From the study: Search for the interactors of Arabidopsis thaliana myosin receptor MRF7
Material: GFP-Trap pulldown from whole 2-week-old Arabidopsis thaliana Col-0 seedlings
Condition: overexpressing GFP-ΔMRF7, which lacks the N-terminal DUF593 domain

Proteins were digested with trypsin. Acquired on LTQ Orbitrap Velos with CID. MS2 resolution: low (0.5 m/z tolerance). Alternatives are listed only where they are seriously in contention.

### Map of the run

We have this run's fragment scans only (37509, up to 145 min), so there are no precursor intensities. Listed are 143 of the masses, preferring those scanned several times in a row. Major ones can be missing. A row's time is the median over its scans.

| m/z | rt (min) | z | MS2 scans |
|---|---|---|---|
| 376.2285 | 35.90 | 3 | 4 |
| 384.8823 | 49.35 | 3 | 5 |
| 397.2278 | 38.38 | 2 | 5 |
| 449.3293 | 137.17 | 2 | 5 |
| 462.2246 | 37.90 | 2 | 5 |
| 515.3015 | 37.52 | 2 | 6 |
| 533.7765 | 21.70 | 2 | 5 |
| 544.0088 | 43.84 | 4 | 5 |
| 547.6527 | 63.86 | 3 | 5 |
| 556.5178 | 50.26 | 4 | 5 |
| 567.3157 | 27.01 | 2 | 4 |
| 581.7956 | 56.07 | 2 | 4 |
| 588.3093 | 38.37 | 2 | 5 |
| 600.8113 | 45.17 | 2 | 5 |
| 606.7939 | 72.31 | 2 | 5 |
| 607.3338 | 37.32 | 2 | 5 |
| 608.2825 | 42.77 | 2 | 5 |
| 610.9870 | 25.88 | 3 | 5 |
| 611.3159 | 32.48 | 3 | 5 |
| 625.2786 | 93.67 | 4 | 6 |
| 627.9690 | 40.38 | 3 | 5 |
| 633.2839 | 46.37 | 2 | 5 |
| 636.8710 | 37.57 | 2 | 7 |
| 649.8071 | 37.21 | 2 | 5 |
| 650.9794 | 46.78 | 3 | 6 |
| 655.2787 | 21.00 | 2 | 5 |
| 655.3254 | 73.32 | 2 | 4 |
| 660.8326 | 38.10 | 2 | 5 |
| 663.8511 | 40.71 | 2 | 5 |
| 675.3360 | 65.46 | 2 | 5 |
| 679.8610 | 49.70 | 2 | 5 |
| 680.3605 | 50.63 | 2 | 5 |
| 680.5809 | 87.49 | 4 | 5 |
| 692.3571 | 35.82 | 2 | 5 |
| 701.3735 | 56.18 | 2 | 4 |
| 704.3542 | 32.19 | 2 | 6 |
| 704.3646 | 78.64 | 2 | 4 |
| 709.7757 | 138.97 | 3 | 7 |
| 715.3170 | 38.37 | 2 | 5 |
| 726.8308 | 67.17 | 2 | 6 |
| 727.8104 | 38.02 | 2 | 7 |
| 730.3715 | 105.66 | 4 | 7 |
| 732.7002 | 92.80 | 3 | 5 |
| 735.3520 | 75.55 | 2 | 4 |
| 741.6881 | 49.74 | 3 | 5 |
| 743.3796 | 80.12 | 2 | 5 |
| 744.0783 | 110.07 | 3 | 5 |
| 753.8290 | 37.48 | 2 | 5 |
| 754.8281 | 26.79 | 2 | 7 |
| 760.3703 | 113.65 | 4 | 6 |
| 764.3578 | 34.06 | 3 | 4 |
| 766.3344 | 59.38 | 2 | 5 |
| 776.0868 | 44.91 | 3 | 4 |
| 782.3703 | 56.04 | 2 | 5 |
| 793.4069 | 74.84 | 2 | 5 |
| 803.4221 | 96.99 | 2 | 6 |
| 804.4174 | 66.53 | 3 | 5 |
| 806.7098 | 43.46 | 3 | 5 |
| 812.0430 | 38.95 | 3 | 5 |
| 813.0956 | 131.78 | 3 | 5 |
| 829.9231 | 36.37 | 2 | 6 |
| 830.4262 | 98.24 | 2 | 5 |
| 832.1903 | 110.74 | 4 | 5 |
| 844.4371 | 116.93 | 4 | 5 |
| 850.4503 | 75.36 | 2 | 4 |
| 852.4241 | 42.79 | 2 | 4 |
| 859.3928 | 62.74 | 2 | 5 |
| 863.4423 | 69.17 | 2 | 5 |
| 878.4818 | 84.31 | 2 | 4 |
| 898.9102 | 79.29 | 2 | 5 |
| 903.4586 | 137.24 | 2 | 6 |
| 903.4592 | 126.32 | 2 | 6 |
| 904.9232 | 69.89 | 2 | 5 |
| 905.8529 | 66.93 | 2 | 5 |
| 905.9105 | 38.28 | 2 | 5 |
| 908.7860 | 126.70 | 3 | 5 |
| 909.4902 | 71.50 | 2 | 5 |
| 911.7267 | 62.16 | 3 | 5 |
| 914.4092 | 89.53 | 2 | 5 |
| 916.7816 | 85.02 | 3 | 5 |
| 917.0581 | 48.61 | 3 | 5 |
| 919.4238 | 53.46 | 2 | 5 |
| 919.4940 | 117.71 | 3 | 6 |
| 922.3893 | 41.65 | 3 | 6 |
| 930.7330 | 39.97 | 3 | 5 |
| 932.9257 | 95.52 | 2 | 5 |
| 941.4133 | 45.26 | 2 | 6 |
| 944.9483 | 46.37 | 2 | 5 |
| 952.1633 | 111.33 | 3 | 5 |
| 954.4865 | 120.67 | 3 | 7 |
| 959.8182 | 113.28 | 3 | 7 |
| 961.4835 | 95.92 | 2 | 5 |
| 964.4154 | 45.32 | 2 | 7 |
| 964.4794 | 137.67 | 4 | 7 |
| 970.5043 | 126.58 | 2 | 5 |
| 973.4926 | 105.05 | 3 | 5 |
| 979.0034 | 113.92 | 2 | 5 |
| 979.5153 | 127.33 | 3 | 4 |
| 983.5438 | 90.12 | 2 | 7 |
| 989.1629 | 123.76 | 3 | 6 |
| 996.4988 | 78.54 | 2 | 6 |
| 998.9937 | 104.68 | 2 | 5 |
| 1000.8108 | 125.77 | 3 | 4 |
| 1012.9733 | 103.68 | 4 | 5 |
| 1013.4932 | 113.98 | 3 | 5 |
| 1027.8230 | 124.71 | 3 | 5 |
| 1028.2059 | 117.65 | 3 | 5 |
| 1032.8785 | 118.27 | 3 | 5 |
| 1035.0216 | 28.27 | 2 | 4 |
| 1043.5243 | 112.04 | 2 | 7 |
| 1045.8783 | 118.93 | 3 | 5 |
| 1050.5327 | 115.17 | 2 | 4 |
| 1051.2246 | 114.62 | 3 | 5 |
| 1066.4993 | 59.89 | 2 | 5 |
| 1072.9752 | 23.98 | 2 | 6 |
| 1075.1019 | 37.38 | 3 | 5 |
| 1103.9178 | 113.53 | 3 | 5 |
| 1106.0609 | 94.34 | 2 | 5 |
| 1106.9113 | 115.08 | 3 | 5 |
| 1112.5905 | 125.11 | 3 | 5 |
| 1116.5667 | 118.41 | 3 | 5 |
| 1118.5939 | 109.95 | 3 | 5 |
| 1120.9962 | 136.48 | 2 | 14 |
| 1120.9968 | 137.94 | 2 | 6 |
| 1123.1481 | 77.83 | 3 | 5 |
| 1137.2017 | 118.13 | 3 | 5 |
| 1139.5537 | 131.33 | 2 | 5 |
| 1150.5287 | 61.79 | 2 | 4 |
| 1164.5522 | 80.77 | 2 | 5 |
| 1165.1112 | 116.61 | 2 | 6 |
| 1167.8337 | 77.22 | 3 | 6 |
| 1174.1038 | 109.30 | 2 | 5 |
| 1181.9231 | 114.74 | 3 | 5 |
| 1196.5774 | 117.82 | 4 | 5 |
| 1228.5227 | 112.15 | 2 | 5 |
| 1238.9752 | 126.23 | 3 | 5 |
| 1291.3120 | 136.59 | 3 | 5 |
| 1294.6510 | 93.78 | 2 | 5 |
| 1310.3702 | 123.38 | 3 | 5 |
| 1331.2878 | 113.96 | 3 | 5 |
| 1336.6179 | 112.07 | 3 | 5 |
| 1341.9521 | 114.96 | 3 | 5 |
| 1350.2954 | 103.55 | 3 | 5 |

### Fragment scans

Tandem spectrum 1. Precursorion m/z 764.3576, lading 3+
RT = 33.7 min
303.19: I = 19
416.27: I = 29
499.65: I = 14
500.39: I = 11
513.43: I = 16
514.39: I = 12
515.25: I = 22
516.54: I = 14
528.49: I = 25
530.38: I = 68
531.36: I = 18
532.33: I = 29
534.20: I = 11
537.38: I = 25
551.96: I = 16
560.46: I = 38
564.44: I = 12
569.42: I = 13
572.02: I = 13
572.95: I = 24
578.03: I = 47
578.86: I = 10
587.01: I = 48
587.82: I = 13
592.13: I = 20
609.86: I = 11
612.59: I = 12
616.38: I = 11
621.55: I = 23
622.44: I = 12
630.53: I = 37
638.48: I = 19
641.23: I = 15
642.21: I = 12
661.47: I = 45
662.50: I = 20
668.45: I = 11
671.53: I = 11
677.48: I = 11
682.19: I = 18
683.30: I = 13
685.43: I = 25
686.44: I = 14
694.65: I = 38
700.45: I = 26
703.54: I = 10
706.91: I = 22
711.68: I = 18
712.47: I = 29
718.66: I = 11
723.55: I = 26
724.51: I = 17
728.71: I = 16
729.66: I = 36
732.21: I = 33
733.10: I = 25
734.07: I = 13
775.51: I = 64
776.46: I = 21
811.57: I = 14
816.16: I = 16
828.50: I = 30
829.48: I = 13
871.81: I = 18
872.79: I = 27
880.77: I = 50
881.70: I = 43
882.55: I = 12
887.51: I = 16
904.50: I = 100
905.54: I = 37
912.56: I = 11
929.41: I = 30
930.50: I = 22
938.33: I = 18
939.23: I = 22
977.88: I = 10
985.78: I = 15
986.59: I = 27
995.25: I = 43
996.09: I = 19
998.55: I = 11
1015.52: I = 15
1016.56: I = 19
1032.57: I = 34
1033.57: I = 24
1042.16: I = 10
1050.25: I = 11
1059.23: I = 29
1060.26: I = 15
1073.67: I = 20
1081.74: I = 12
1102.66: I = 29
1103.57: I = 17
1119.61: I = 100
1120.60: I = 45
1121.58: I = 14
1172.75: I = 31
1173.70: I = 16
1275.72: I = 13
Interpretation: C[+57.0215]NKEPAQTSGVSQENMNLQR
Confidence: near certain
Other contenders: none found
Source protein: GTD-binding domain-containing protein (At2g24140, A0A1P8AZT2)
Matched peaks: 303.19 (y2), 416.27 (y3), 515.25 (b4-17), 530.38 (y4), 531.36 (y4 13C), 532.33 (b4), 537.38 (b10^2+), 560.46 (y9^2+), 578.03 (b11-18^2+), 587.01 (b11^2+), 609.86 (y10^2+), 630.53 (b12^2+), 638.48 (y11^2+), 661.47 (y5), 662.50 (y5 13C), 682.19 (y12^2+), 694.65 (b13^2+), 700.45 (b6), 732.21 (y13^2+), 775.51 (y6), 776.46 (y6 13C), 816.16 (b15^2+), 828.50 (b7), 829.48 (b7 13C), 880.77 (y16^2+), 887.51 (y7-17), 904.50 (y7), 905.54 (y7 13C), 995.25 (b18^2+), 998.55 (b9-18), 1015.52 (y8-17), 1016.56 (b9), 1032.57 (y8), 1033.57 (y8 13C), 1059.23 (b19^2+), 1119.61 (y9), 1120.60 (y9 13C), 1172.75 (b11), 1173.70 (b11 13C), 1275.72 (y11)

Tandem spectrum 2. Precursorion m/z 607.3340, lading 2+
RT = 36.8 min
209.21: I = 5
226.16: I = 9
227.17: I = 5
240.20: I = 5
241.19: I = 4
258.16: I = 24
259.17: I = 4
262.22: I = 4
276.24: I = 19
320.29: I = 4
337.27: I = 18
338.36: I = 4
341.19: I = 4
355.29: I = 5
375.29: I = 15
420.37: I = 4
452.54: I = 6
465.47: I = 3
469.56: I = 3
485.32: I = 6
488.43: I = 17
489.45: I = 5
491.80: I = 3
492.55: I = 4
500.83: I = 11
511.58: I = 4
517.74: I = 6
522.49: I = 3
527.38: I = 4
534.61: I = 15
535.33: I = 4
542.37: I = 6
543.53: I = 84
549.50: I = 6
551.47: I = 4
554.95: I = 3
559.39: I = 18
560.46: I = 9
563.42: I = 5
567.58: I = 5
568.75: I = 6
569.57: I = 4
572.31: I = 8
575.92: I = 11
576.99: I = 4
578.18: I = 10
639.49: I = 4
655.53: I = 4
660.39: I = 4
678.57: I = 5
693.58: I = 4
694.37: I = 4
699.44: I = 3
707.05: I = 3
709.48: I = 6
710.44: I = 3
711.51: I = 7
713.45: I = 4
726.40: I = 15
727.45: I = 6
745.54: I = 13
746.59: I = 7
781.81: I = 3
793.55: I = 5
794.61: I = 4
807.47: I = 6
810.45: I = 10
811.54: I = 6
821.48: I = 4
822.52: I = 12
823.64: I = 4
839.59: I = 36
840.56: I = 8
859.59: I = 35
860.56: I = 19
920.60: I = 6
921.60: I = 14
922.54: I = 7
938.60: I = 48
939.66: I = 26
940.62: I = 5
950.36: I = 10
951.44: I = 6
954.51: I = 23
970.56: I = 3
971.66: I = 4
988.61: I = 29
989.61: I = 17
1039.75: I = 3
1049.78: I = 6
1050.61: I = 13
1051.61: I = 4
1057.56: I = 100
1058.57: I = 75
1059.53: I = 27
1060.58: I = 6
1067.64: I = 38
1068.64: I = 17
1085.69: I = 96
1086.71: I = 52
Interpretation: KPENWALVEK
Confidence: near certain
Other contenders: none found
Source protein: Adenosine kinase 1 (ADK1, Q9SF85) (or a close relative)
Matched peaks: 209.21 (b2-17), 226.16 (b2), 258.16 (y2-18), 276.24 (y2), 337.27 (b3-18), 355.29 (b3), 375.29 (y3), 488.43 (y4), 489.45 (y4 13C), 542.37 (y5-17), 543.53 (y9^2+), 559.39 (y5), 560.46 (y5 13C), 655.53 (b5), 709.48 (b6-17), 710.44 (b6-17 13C), 726.40 (b6), 745.54 (y6), 746.59 (y6 13C), 821.48 (b7-18), 822.52 (b7-17), 823.64 (b7-17 13C), 839.59 (b7), 840.56 (b7 13C), 859.59 (y7), 860.56 (y7 13C), 920.60 (b8-18), 921.60 (b8-17), 922.54 (b8-17 13C), 938.60 (b8), 939.66 (b8 13C), 970.56 (y8-18), 988.61 (y8), 989.61 (y8 13C), 1050.61 (b9-17), 1051.61 (b9-17 13C), 1067.64 (b9), 1085.69 (y9), 1086.71 (y9 13C)

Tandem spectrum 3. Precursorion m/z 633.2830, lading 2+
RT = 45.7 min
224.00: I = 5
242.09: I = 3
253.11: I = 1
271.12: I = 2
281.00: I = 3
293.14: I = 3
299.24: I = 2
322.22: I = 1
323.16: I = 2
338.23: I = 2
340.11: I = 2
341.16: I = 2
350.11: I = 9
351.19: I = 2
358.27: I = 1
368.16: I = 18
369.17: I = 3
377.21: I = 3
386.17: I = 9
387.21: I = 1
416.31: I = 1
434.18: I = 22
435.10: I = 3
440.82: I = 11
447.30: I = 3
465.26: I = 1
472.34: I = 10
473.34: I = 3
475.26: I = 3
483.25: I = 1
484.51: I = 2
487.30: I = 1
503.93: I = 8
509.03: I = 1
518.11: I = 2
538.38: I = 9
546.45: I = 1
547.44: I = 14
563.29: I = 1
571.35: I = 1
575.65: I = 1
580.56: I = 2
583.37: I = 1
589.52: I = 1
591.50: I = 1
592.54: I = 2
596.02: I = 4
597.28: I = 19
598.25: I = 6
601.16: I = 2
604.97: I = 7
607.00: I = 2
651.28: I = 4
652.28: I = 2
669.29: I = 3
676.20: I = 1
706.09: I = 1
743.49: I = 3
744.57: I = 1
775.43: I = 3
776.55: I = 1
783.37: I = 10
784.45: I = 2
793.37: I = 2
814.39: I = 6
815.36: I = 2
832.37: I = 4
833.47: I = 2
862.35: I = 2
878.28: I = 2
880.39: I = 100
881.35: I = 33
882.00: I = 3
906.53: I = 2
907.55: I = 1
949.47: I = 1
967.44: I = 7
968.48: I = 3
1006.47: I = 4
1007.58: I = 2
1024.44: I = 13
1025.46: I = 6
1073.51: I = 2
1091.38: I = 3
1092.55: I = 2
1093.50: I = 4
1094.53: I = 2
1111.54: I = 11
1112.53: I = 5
Interpretation: GPSGSPWYGSDR
Confidence: near certain
Other contenders: none found
Source protein: Chlorophyll a-b binding protein 2, chloroplastic (LHCB1.1, P0CJ48) (or a close relative)
Matched peaks: 242.09 (b3), 368.16 (b5-18), 377.21 (y3), 386.17 (b5), 387.21 (b5 13C), 434.18 (y4), 435.10 (y4 13C), 440.82 (y7^2+), 503.93 (y9-18^2+), 547.44 (y10-18^2+), 597.28 (y5), 598.25 (y5 13C), 604.97 (y11^2+), 651.28 (b7-18), 652.28 (b7-18 13C), 669.29 (b7), 783.37 (y6), 784.45 (y6 13C), 814.39 (b8-18), 815.36 (b8-18 13C), 832.37 (b8), 833.47 (b8 13C), 880.39 (y7), 881.35 (y7 13C), 967.44 (y8), 968.48 (y8 13C), 1006.47 (y9-18), 1007.58 (y9-18 13C), 1024.44 (y9), 1025.46 (y9 13C), 1091.38 (b11), 1092.55 (b11 13C), 1093.50 (y10-18), 1094.53 (y10-18 13C), 1111.54 (y10), 1112.53 (y10 13C)

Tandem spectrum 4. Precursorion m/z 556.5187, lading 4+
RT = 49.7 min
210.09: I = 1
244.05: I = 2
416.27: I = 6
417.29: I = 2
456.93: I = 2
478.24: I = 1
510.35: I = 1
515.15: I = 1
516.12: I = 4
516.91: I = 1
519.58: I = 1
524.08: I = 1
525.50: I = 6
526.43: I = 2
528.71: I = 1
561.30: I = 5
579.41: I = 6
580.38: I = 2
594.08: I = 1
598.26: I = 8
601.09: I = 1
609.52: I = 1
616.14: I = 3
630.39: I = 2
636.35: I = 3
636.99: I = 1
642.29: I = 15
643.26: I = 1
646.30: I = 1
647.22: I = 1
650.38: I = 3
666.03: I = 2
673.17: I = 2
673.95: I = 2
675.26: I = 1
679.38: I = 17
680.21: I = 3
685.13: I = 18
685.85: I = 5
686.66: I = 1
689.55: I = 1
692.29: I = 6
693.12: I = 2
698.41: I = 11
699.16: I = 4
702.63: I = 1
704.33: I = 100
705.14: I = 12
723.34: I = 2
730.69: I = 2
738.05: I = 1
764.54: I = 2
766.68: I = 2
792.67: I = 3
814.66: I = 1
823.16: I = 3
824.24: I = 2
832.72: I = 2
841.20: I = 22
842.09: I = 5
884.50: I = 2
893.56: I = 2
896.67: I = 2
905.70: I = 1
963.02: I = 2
Interpretation: IGENEPSEHSIHENAYGLAR
Confidence: near certain
Other contenders: none found
Source protein: Fructose-bisphosphate aldolase 8, cytosolic (FBA8, Q9LF98)
Matched peaks: 416.27 (y4), 417.29 (y4 13C), 579.41 (y5), 580.38 (y5 13C), 642.29 (y17^3+), 650.38 (y6), 666.03 (b12^2+), 679.38 (y18-18^3+ or y18-17^3+), 698.41 (y19-18^3+ or y19-17^3+), 704.33 (y19^3+), 764.54 (y7), 792.67 (y14^2+), 823.16 (b15^2+), 841.20 (y15^2+)

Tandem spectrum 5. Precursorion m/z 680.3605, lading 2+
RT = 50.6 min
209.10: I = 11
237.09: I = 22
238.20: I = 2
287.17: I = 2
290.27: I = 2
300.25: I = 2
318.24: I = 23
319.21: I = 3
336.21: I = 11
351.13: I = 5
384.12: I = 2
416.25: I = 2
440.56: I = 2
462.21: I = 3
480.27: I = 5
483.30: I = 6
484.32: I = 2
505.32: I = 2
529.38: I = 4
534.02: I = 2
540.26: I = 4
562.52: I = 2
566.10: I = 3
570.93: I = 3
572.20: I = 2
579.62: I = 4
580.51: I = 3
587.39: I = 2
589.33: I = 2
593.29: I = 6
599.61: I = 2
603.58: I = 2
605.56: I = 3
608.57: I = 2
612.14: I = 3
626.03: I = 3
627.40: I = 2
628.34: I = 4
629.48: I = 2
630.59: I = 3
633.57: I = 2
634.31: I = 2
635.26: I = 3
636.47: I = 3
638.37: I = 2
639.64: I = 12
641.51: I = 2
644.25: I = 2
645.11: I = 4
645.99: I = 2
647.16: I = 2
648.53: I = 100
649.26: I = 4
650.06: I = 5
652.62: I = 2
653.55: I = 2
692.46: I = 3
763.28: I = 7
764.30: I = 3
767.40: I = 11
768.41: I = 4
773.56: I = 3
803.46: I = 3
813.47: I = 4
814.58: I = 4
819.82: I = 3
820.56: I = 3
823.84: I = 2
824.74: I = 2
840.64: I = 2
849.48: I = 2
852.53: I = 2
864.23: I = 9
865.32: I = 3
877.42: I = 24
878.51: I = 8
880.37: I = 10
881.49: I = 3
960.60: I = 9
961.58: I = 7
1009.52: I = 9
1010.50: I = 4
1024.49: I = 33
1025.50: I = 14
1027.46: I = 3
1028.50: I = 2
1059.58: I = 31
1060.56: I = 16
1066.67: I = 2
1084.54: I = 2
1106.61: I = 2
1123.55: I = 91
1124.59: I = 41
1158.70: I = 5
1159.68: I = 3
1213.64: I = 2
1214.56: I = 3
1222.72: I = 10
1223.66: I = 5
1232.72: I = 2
Interpretation: HVVFGQVIEGM[+15.9949]K
Confidence: near certain
Other contenders: none found
Source protein: Peptidyl-prolyl cis-trans isomerase CYP20-3, chloroplastic (CYP20-3, P34791)
Matched peaks: 209.10 (a2), 237.09 (b2), 318.24 (b3-18), 336.21 (b3), 351.13 (y3), 462.21 (y4-18), 480.27 (y4), 483.30 (b4), 484.32 (b4 13C), 540.26 (b5), 593.29 (y5), 767.40 (b7), 768.41 (b7 13C), 803.46 (y7-17), 877.42 (y8), 878.51 (y8 13C), 880.37 (b8), 881.49 (b8 13C), 1009.52 (b9), 1010.50 (b9 13C), 1024.49 (y9), 1025.50 (y9 13C), 1066.67 (b10), 1106.61 (y10-17), 1123.55 (y10), 1124.59 (y10 13C), 1213.64 (b11), 1222.72 (y11), 1223.66 (y11 13C)

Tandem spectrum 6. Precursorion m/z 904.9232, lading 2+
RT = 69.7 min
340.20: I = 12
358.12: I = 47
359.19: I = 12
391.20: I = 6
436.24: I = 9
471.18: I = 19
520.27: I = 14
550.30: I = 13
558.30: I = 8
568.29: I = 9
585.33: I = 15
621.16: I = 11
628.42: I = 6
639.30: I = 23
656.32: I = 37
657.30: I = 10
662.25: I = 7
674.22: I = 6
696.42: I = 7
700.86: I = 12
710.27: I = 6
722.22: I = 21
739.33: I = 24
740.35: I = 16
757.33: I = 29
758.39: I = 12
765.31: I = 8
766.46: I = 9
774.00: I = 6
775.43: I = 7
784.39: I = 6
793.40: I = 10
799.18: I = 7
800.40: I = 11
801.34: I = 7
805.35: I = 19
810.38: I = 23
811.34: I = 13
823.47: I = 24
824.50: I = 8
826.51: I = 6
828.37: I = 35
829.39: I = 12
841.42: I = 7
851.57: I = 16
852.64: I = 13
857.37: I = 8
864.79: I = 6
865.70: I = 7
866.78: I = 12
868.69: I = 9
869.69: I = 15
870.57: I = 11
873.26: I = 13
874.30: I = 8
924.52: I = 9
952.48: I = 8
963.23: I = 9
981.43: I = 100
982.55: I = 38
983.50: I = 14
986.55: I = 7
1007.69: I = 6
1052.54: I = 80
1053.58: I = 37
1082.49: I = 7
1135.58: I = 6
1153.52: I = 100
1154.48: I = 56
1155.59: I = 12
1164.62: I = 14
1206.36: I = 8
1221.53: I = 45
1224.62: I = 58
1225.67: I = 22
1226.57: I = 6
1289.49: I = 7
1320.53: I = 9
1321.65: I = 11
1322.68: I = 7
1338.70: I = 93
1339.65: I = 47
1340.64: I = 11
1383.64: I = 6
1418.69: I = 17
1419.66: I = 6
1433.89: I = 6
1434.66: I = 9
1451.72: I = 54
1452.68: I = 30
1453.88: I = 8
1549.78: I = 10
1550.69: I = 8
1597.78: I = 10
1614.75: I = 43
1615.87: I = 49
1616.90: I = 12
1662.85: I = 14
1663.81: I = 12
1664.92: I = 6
Interpretation: GHYLNATAGTC[+57.0215]E[+14.0157]EMIK
Confidence: toss-up
Other contenders: GHYLNATAGTC[+57.0215]E[+14.0157]EMLK, toss-up
Source protein: Ribulose bisphosphate carboxylase large chain (rbcL, O03042) (or a close relative)
Matched peaks for the leading candidate: 340.20 (b3-18), 358.12 (b3), 359.19 (b3 13C), 391.20 (y3), 471.18 (b4), 520.27 (y4), 568.29 (b5-17), 585.33 (b5), 628.42 (a6), 639.30 (b6-17), 656.32 (b6), 657.30 (b6 13C), 739.33 (b7-18), 757.33 (b7), 758.39 (b7 13C), 775.43 (b14^2+), 800.40 (a8), 805.35 (y6-18), 810.38 (b8-18), 823.47 (y6), 824.50 (y6 13C), 828.37 (b8), 829.39 (b8 13C), 924.52 (y7), 981.43 (y8), 982.55 (y8 13C), 986.55 (b10), 1052.54 (y9), 1053.58 (y9 13C), 1135.58 (y10-18), 1153.52 (y10), 1154.48 (y10 13C), 1224.62 (y11), 1225.67 (y11 13C), 1289.49 (b12), 1338.70 (y12), 1339.65 (y12 13C), 1418.69 (b13), 1419.66 (b13 13C), 1434.66 (y13-17), 1451.72 (y13), 1452.68 (y13 13C), 1549.78 (b14), 1550.69 (b14 13C), 1614.75 (y14), 1615.87 (y14 13C), 1662.85 (b15), 1663.81 (b15 13C)

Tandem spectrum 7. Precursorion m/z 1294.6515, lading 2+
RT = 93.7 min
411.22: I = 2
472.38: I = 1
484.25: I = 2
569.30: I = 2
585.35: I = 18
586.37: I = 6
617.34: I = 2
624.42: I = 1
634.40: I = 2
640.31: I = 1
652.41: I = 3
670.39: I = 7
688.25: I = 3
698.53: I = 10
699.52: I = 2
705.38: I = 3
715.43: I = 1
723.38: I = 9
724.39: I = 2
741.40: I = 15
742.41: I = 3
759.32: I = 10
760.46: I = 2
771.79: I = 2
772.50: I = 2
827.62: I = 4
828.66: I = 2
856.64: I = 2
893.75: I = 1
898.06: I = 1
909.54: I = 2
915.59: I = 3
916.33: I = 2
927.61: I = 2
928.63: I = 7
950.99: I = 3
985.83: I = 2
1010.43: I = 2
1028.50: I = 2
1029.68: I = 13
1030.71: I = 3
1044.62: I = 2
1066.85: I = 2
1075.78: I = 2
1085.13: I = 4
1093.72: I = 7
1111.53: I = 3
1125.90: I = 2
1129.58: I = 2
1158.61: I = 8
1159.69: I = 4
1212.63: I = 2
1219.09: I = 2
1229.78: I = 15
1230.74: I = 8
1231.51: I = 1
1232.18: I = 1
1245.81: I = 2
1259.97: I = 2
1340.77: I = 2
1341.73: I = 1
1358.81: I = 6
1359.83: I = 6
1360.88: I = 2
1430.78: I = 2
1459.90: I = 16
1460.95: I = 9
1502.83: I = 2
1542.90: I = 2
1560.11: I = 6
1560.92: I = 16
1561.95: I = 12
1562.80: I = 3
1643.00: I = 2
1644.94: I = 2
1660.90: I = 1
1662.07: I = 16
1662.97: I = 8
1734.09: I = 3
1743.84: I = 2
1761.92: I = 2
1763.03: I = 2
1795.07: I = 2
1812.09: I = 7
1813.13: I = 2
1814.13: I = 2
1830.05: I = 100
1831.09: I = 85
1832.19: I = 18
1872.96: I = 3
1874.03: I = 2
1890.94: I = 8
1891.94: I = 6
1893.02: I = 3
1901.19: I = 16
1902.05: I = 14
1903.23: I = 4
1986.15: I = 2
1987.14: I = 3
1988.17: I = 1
Interpretation: ATTEVGEAPATTTEAETTELPEIVK
Confidence: near certain
Other contenders: none found
Source protein: Protein CURVATURE THYLAKOID 1B, chloroplastic (CURT1B, Q8LCA1)
Matched peaks: 484.25 (b5-18), 585.35 (y5), 586.37 (y5 13C), 670.39 (b7-18), 698.53 (y6), 699.52 (y6 13C), 741.40 (b8-18), 759.32 (b8), 760.46 (b8 13C), 827.62 (y7), 828.66 (y7 13C), 915.59 (y17^2+), 928.63 (y8), 950.99 (y18^2+), 1028.50 (b11), 1029.68 (y9), 1030.71 (y9 13C), 1093.72 (y21^2+), 1111.53 (b12-18), 1129.58 (b12), 1212.63 (b13-18), 1229.78 (y11), 1358.81 (y12), 1430.78 (b15), 1459.90 (y13), 1460.95 (y13 13C), 1542.90 (y14-18), 1560.92 (y14), 1561.95 (y14 13C), 1644.94 (y15-17), 1662.07 (y15), 1662.97 (y15 13C), 1743.84 (b18-18), 1761.92 (b18), 1763.03 (b18 13C), 1812.09 (y17-18), 1813.13 (y17-18 13C), 1830.05 (y17), 1831.09 (y17 13C), 1872.96 (b19-18), 1874.03 (b19-18 13C), 1890.94 (b19), 1891.94 (b19 13C), 1901.19 (y18), 1902.05 (y18 13C), 1986.15 (b20-18), 1987.14 (b20-18 13C)

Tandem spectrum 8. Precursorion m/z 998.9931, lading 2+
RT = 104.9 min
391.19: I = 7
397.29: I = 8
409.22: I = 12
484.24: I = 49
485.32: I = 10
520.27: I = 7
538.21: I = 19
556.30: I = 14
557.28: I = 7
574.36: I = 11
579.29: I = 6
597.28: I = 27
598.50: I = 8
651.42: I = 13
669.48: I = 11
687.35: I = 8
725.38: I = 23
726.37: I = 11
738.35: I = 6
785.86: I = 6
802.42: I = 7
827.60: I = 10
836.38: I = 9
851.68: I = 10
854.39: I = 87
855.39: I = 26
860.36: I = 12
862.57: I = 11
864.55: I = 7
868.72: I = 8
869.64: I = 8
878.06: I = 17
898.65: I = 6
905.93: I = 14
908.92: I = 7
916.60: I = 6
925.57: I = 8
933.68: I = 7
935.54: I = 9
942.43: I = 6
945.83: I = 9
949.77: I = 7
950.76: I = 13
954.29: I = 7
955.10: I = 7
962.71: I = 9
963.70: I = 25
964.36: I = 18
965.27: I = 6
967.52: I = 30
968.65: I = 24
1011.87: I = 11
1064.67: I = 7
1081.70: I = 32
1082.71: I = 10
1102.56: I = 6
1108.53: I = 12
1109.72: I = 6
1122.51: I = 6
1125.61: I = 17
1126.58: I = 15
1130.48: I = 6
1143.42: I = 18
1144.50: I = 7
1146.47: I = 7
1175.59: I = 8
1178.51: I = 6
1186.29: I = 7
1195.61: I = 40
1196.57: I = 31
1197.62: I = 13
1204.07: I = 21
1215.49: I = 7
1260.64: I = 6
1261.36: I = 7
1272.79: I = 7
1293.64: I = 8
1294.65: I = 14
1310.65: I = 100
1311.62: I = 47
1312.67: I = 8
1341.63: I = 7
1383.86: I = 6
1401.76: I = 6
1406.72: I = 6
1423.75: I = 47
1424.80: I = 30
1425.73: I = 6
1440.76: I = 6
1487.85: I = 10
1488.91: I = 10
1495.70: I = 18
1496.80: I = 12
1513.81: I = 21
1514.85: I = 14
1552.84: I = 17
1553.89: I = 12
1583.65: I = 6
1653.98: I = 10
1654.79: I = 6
Interpretation: ELTTEIDNNIEQISSYK
Confidence: near certain
Other contenders: none found
Source protein: Keratin, type I cytoskeletal 10 (KRT10, P13645, Homo sapiens) (or a close relative), a common contaminant
Matched peaks: 397.29 (y3), 484.24 (y4), 485.32 (y4 13C), 556.30 (b5-18), 574.36 (b5), 579.29 (y5-18), 597.28 (y5), 687.35 (b6), 725.38 (y6), 726.37 (y6 13C), 802.42 (b7), 827.60 (y14^2+), 836.38 (y7-18), 854.39 (y7), 855.39 (y7 13C), 878.06 (y15^2+), 967.52 (y8), 1081.70 (y9), 1082.71 (y9 13C), 1125.61 (b10-18), 1143.42 (b10), 1144.50 (b10 13C), 1178.51 (y10-17), 1195.61 (y10), 1196.57 (y10 13C), 1293.64 (y11-17), 1310.65 (y11), 1311.62 (y11 13C), 1406.72 (y12-17), 1423.75 (y12), 1424.80 (y12 13C), 1495.70 (b13-18), 1496.80 (b13-18 13C), 1513.81 (b13), 1514.85 (b13 13C), 1552.84 (y13), 1553.89 (y13 13C), 1583.65 (b14-17)

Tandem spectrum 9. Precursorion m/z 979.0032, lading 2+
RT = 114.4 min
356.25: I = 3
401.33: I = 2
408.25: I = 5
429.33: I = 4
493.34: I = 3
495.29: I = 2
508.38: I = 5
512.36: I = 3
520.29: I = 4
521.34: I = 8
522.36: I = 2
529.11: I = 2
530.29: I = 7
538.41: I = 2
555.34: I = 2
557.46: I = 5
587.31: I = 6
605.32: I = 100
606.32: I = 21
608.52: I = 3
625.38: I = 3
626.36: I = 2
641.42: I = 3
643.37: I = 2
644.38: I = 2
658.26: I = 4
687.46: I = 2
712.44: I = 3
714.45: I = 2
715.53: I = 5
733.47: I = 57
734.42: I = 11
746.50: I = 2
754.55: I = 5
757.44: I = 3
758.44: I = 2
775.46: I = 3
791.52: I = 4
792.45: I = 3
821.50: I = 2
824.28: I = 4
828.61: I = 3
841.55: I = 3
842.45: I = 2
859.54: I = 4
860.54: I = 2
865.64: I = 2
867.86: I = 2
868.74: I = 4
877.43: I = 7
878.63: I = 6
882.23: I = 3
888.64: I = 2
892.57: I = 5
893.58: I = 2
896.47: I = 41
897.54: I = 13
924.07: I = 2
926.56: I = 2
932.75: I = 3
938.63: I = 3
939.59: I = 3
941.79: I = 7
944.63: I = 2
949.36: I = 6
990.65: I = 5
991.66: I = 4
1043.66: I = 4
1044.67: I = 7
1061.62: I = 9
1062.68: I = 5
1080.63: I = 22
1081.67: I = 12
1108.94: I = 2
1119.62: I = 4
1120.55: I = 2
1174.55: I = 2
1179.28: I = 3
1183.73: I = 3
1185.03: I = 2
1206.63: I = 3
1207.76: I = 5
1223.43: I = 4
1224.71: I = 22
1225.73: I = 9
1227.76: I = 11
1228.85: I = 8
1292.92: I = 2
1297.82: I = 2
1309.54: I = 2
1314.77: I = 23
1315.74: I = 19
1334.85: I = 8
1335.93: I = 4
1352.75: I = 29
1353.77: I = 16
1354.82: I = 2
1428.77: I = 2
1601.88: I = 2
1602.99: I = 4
Interpretation: QVQC[+71.0371]ISFIAYKPPSFTG
Confidence: very likely
Other contenders: none found
Source protein: Ribulose bisphosphate carboxylase small subunit 1A, chloroplastic (RBCS-1A, P10795)
Matched peaks: 356.25 (b3), 508.38 (y5), 512.36 (b4-18), 530.29 (b4), 587.31 (y6-18), 605.32 (y6), 606.32 (y6 13C), 625.38 (b5-18), 643.37 (b5), 712.44 (b6-18), 715.53 (y7-18), 733.47 (y7), 734.42 (y7 13C), 859.54 (b7-18), 877.43 (b7), 896.47 (y8), 897.54 (y8 13C), 990.65 (b8), 991.66 (b8 13C), 1043.66 (b9-18), 1044.67 (b9-17), 1061.62 (b9), 1080.63 (y10), 1081.67 (y10 13C), 1206.63 (b10-18), 1224.71 (b10), 1225.73 (b10 13C), 1227.76 (y11), 1228.85 (y11 13C), 1314.77 (y12), 1315.74 (y12 13C), 1352.75 (b11), 1353.77 (b11 13C), 1601.88 (y14)

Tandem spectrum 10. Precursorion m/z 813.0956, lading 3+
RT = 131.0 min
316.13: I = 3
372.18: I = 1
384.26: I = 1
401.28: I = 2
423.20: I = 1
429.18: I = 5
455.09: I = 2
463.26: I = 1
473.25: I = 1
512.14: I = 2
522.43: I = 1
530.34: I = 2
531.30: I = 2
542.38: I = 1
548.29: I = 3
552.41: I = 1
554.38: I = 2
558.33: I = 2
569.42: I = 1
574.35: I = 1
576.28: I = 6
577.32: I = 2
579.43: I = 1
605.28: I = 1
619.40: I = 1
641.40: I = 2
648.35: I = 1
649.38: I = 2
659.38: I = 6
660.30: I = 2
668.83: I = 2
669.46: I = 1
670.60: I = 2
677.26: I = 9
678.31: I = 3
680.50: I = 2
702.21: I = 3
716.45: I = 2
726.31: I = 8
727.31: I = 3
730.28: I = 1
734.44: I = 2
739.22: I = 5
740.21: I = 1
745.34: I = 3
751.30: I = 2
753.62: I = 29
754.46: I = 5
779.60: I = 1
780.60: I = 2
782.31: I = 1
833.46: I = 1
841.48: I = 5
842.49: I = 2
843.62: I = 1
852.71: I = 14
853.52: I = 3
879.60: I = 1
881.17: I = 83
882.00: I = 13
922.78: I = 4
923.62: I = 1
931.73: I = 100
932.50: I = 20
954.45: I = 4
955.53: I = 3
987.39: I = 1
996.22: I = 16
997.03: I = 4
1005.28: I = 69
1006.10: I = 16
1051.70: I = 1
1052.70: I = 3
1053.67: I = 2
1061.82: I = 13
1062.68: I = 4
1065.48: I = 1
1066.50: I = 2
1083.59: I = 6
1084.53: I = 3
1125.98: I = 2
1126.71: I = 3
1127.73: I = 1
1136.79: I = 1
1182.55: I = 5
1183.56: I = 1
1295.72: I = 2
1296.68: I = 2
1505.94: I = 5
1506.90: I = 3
Interpretation: GEELFTGVVPILVELDGDVNGHK
Confidence: near certain
Other contenders: none found
Source protein: Green fluorescent protein (GFP, P42212, Aequorea victoria)
Matched peaks: 316.13 (b3), 401.28 (a4), 429.18 (b4), 548.29 (a5), 554.38 (y5), 576.28 (b5), 577.32 (b5 13C), 659.38 (b6-18), 660.30 (b6-18 13C), 677.26 (b6), 678.31 (b6 13C), 726.31 (y7), 727.31 (y7 13C), 753.62 (y14^2+), 841.48 (y8), 842.49 (y8 13C), 852.71 (y16^2+), 881.17 (y17^2+), 931.73 (y18^2+), 954.45 (y9), 955.53 (y9 13C), 996.22 (y19-18^2+), 1005.28 (y19^2+), 1052.70 (y20-18^2+), 1061.82 (y20^2+), 1083.59 (y10), 1084.53 (y10 13C), 1182.55 (y11), 1183.56 (y11 13C), 1505.94 (y14), 1506.90 (y14 13C)

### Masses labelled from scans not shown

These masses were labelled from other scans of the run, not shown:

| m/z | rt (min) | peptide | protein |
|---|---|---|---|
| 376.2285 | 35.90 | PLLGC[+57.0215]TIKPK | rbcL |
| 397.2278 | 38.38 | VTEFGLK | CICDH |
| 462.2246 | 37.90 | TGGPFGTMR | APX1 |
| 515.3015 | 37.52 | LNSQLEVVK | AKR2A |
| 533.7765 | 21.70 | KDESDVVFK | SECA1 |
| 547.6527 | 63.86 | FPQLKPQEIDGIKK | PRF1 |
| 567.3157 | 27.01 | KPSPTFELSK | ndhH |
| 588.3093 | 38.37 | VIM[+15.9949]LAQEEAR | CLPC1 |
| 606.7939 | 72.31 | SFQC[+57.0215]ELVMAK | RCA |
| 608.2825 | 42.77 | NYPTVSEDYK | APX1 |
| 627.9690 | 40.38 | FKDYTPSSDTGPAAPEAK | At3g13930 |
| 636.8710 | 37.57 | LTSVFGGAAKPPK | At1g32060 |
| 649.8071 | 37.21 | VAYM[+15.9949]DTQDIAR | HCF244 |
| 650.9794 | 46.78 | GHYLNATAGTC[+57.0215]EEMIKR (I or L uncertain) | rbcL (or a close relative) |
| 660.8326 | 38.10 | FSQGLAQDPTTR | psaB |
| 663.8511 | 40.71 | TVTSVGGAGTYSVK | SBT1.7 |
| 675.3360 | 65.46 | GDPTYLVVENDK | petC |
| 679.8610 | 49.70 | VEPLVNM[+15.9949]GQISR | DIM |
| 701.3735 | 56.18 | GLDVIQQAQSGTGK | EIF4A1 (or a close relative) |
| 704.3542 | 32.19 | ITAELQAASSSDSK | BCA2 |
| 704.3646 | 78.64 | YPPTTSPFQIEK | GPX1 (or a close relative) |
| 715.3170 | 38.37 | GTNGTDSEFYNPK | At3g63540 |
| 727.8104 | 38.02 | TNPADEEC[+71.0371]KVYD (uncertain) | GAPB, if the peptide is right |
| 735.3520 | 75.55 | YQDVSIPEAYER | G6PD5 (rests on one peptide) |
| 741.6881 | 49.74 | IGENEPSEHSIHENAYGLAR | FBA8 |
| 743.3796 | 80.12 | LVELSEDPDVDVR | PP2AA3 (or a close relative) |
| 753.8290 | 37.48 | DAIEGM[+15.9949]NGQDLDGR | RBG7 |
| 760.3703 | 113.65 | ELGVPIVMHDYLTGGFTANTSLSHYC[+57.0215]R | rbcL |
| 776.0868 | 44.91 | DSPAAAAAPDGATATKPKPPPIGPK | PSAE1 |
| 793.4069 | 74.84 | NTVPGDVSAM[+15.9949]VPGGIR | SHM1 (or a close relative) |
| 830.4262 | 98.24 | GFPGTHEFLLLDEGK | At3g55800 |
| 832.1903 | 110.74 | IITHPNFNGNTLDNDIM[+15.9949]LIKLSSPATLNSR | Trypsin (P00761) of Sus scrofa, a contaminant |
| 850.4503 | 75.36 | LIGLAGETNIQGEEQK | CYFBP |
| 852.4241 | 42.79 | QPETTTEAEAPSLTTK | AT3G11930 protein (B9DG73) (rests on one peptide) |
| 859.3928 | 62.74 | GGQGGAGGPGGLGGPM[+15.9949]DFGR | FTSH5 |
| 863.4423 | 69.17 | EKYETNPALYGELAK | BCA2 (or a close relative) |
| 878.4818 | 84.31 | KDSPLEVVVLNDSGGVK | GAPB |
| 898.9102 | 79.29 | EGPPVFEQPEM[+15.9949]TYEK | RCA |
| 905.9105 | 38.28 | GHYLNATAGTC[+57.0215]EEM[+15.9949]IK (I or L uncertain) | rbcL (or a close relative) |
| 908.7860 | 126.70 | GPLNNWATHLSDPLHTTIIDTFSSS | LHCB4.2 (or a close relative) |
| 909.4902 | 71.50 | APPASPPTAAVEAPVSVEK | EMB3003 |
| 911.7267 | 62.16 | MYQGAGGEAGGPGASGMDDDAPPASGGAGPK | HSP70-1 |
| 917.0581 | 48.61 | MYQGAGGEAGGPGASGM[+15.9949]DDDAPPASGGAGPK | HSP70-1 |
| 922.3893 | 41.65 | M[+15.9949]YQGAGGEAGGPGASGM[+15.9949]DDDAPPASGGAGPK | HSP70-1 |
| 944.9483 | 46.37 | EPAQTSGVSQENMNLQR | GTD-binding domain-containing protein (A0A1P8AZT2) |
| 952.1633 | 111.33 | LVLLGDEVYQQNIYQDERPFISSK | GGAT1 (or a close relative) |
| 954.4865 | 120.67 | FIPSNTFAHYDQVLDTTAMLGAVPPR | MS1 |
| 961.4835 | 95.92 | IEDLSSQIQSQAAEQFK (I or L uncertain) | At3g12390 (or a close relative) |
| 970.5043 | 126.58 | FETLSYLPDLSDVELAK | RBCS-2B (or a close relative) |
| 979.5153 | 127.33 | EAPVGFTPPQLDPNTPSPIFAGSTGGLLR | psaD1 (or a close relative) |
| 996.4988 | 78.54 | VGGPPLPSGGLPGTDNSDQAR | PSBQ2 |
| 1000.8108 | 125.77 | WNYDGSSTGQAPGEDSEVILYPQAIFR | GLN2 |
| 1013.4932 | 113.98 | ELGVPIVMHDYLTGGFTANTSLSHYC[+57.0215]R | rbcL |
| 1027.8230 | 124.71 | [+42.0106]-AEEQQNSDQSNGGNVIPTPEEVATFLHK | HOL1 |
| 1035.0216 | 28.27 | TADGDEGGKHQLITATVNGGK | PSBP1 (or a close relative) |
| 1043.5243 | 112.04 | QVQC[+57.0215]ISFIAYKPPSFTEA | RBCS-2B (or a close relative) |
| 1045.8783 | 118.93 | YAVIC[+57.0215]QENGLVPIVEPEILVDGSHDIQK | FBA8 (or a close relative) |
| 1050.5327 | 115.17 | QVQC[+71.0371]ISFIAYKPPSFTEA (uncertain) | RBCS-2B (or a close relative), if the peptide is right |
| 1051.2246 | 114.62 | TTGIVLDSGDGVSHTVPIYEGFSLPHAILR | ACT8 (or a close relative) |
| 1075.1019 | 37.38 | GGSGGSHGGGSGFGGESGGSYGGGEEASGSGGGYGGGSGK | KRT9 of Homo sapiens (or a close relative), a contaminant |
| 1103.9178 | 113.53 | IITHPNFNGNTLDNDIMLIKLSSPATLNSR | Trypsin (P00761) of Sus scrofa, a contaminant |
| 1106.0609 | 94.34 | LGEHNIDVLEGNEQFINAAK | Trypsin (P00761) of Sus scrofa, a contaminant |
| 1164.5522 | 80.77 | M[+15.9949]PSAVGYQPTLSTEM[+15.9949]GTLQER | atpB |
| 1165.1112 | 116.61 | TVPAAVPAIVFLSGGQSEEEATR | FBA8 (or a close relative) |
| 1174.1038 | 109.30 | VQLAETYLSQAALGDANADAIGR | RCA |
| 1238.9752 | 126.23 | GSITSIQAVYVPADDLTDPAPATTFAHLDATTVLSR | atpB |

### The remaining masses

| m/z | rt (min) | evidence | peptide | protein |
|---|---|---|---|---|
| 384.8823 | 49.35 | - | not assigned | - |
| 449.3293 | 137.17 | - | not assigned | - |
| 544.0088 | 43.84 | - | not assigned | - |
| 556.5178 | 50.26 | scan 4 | IGENEPSEHSIHENAYGLAR | FBA8 |
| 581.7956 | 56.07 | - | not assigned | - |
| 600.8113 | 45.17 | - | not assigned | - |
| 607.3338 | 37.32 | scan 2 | KPENWALVEK | ADK1 (or a close relative) |
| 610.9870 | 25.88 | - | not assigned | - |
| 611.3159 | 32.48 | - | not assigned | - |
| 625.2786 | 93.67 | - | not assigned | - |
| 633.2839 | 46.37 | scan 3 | GPSGSPWYGSDR | LHCB1.1 (or a close relative) |
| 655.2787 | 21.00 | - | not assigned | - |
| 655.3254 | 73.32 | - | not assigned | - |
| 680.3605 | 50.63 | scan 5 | HVVFGQVIEGM[+15.9949]K | CYP20-3 |
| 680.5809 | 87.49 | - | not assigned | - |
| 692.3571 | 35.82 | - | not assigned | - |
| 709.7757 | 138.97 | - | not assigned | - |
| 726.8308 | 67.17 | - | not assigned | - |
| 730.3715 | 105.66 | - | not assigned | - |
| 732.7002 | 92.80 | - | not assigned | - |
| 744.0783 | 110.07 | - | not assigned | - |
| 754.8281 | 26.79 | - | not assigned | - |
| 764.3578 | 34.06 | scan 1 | C[+57.0215]NKEPAQTSGVSQENMNLQR | GTD-binding domain-containing protein (A0A1P8AZT2) |
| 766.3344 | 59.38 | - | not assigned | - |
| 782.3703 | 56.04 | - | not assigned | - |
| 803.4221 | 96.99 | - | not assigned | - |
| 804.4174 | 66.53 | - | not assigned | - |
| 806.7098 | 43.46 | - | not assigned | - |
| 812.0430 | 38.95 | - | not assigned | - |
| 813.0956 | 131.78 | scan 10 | GEELFTGVVPILVELDGDVNGHK | GFP |
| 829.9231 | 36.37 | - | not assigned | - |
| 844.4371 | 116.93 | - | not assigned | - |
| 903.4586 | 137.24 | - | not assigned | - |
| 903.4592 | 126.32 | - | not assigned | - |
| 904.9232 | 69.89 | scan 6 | GHYLNATAGTC[+57.0215]E[+14.0157]EMIK (I or L uncertain) | rbcL (or a close relative) |
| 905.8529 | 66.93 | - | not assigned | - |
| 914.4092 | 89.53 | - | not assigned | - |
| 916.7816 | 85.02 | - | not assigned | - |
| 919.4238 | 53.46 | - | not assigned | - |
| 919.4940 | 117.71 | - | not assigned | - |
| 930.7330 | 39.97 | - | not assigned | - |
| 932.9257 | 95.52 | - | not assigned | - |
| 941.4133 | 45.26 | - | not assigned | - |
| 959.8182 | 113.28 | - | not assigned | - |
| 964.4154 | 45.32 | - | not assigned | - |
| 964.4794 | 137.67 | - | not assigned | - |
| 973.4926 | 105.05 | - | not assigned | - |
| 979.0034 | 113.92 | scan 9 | QVQC[+71.0371]ISFIAYKPPSFTG | RBCS-1A |
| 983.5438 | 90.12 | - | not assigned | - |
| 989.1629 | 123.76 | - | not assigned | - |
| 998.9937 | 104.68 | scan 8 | ELTTEIDNNIEQISSYK | KRT10 of Homo sapiens (or a close relative), a contaminant |
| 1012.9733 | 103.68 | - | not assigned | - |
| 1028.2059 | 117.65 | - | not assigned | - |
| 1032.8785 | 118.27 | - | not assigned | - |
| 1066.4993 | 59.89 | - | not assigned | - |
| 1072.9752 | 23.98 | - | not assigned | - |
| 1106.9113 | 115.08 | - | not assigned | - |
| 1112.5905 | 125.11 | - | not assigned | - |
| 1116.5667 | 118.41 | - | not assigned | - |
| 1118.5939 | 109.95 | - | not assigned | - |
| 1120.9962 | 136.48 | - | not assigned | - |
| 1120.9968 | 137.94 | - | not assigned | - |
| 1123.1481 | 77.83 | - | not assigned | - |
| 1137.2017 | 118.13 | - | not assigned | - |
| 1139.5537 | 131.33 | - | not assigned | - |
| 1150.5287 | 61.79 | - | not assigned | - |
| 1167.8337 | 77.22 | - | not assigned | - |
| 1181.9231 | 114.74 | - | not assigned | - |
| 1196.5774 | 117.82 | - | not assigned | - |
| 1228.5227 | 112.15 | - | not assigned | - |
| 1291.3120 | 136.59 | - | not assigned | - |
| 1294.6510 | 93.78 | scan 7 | ATTEVGEAPATTTEAETTELPEIVK | CURT1B |
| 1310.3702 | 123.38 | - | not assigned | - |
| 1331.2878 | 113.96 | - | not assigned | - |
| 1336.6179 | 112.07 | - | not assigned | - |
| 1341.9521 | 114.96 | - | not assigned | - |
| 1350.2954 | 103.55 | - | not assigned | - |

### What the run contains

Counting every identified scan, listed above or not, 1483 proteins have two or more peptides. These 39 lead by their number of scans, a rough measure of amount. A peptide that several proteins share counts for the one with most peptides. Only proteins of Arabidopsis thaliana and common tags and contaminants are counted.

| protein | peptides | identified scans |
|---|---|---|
| Ribulose bisphosphate carboxylase large chain (rbcL, O03042) | 66 | 548 |
| Trypsin (P00761, Sus scrofa), a common contaminant | 33 | 286 |
| Ribulose bisphosphate carboxylase/oxygenase activase, chloroplastic (RCA, P10896) | 46 | 218 |
| ATP synthase subunit beta, chloroplastic (atpB, P19366) | 35 | 191 |
| Ribulose bisphosphate carboxylase small subunit 1A, chloroplastic (RBCS-1A, P10795) | 30 | 145 |
| Green fluorescent protein (GFP, P42212, Aequorea victoria) | 16 | 141 |
| Transketolase-1, chloroplastic (TKL-1, Q8RWV0) | 41 | 112 |
| GTD-binding domain-containing protein (At2g24140, A0A1P8AZT2) | 23 | 108 |
| Keratin, type II cytoskeletal 1 (KRT1, P04264, Homo sapiens), a common contaminant | 34 | 101 |
| Beta carbonic anhydrase 2, chloroplastic (BCA2, P42737) | 20 | 97 |
| Ferredoxin-dependent glutamate synthase 1, chloroplastic/mitochondrial (GLU1, Q9ZNZ7) | 50 | 95 |
| 5-methyltetrahydropteroyltriglutamate--homocysteine methyltransferase 1 (MS1, O50008) | 35 | 95 |
| Phosphoglycerate kinase 1, chloroplastic (PGK1, Q9LD57) | 29 | 95 |
| Glyceraldehyde-3-phosphate dehydrogenase GAPC2, cytosolic (GAPC2, Q9FX54) | 27 | 89 |
| Chaperone protein ClpC1, chloroplastic (CLPC1, Q9FI56) | 43 | 88 |
| Glyceraldehyde-3-phosphate dehydrogenase GAPB, chloroplastic (GAPB, P25857) | 28 | 87 |
| (S)-2-hydroxy-acid oxidase (AT9943_LOCUS11023, A0A7G2EKV9) | 30 | 84 |
| Keratin, type I cytoskeletal 9 (KRT9, P35527, Homo sapiens), a common contaminant | 30 | 80 |
| Phosphoribulokinase, chloroplastic (At1g32060, P25697) | 19 | 80 |
| Fructose-bisphosphate aldolase 2, chloroplastic (FBA2, Q944G9) | 20 | 79 |
| ATP synthase subunit alpha, chloroplastic (atpA, P56757) | 24 | 77 |
| Ribulose bisphosphate carboxylase small subunit 2B, chloroplastic (RBCS-2B, P10797) (or a close relative) | 14 | 77 |
| Glycine dehydrogenase (decarboxylating) 1, mitochondrial (GLDP1, Q94B78) | 32 | 76 |
| Heat shock 70 kDa protein 1 (HSP70-1, P22953) | 19 | 76 |
| Fructose-bisphosphate aldolase 8, cytosolic (FBA8, Q9LF98) | 25 | 75 |
| Tubulin beta-3 chain (TUBB3, Q9ASR0) | 26 | 74 |
| Lipoxygenase 2, chloroplastic (LOX2, P38418) | 42 | 73 |
| Elongation factor 2 (LOS1, Q9ASR1) | 34 | 73 |
| Elongation factor 1-alpha 1 (A1, P0DH99) | 19 | 73 |
| Adenosylhomocysteinase 1 (SAHH1, O23255) | 27 | 71 |
| Glutamine synthetase, chloroplastic/mitochondrial (GLN2, Q43127) | 23 | 71 |
| Glutamate--glyoxylate aminotransferase 1 (GGAT1, Q9LR30) | 30 | 70 |
| Serine hydroxymethyltransferase 1, mitochondrial (SHM1, Q9SZJ5) | 29 | 70 |
| Subtilisin-like protease SBT1.7 (SBT1.7, O65351) | 24 | 68 |
| Keratin, type I cytoskeletal 10 (KRT10, P13645, Homo sapiens), a common contaminant | 32 | 67 |
| Chaperonin 60 subunit beta 1, chloroplastic (CPN60B1, P21240) | 29 | 61 |
| Bifunctional enolase 2/transcriptional activator (ENO2, P25696) | 26 | 59 |
| Heat shock protein 90-2 (HSP90-2, P55737) | 30 | 58 |
| Elongation factor Tu, chloroplastic (TUFA, P17745) | 22 | 57 |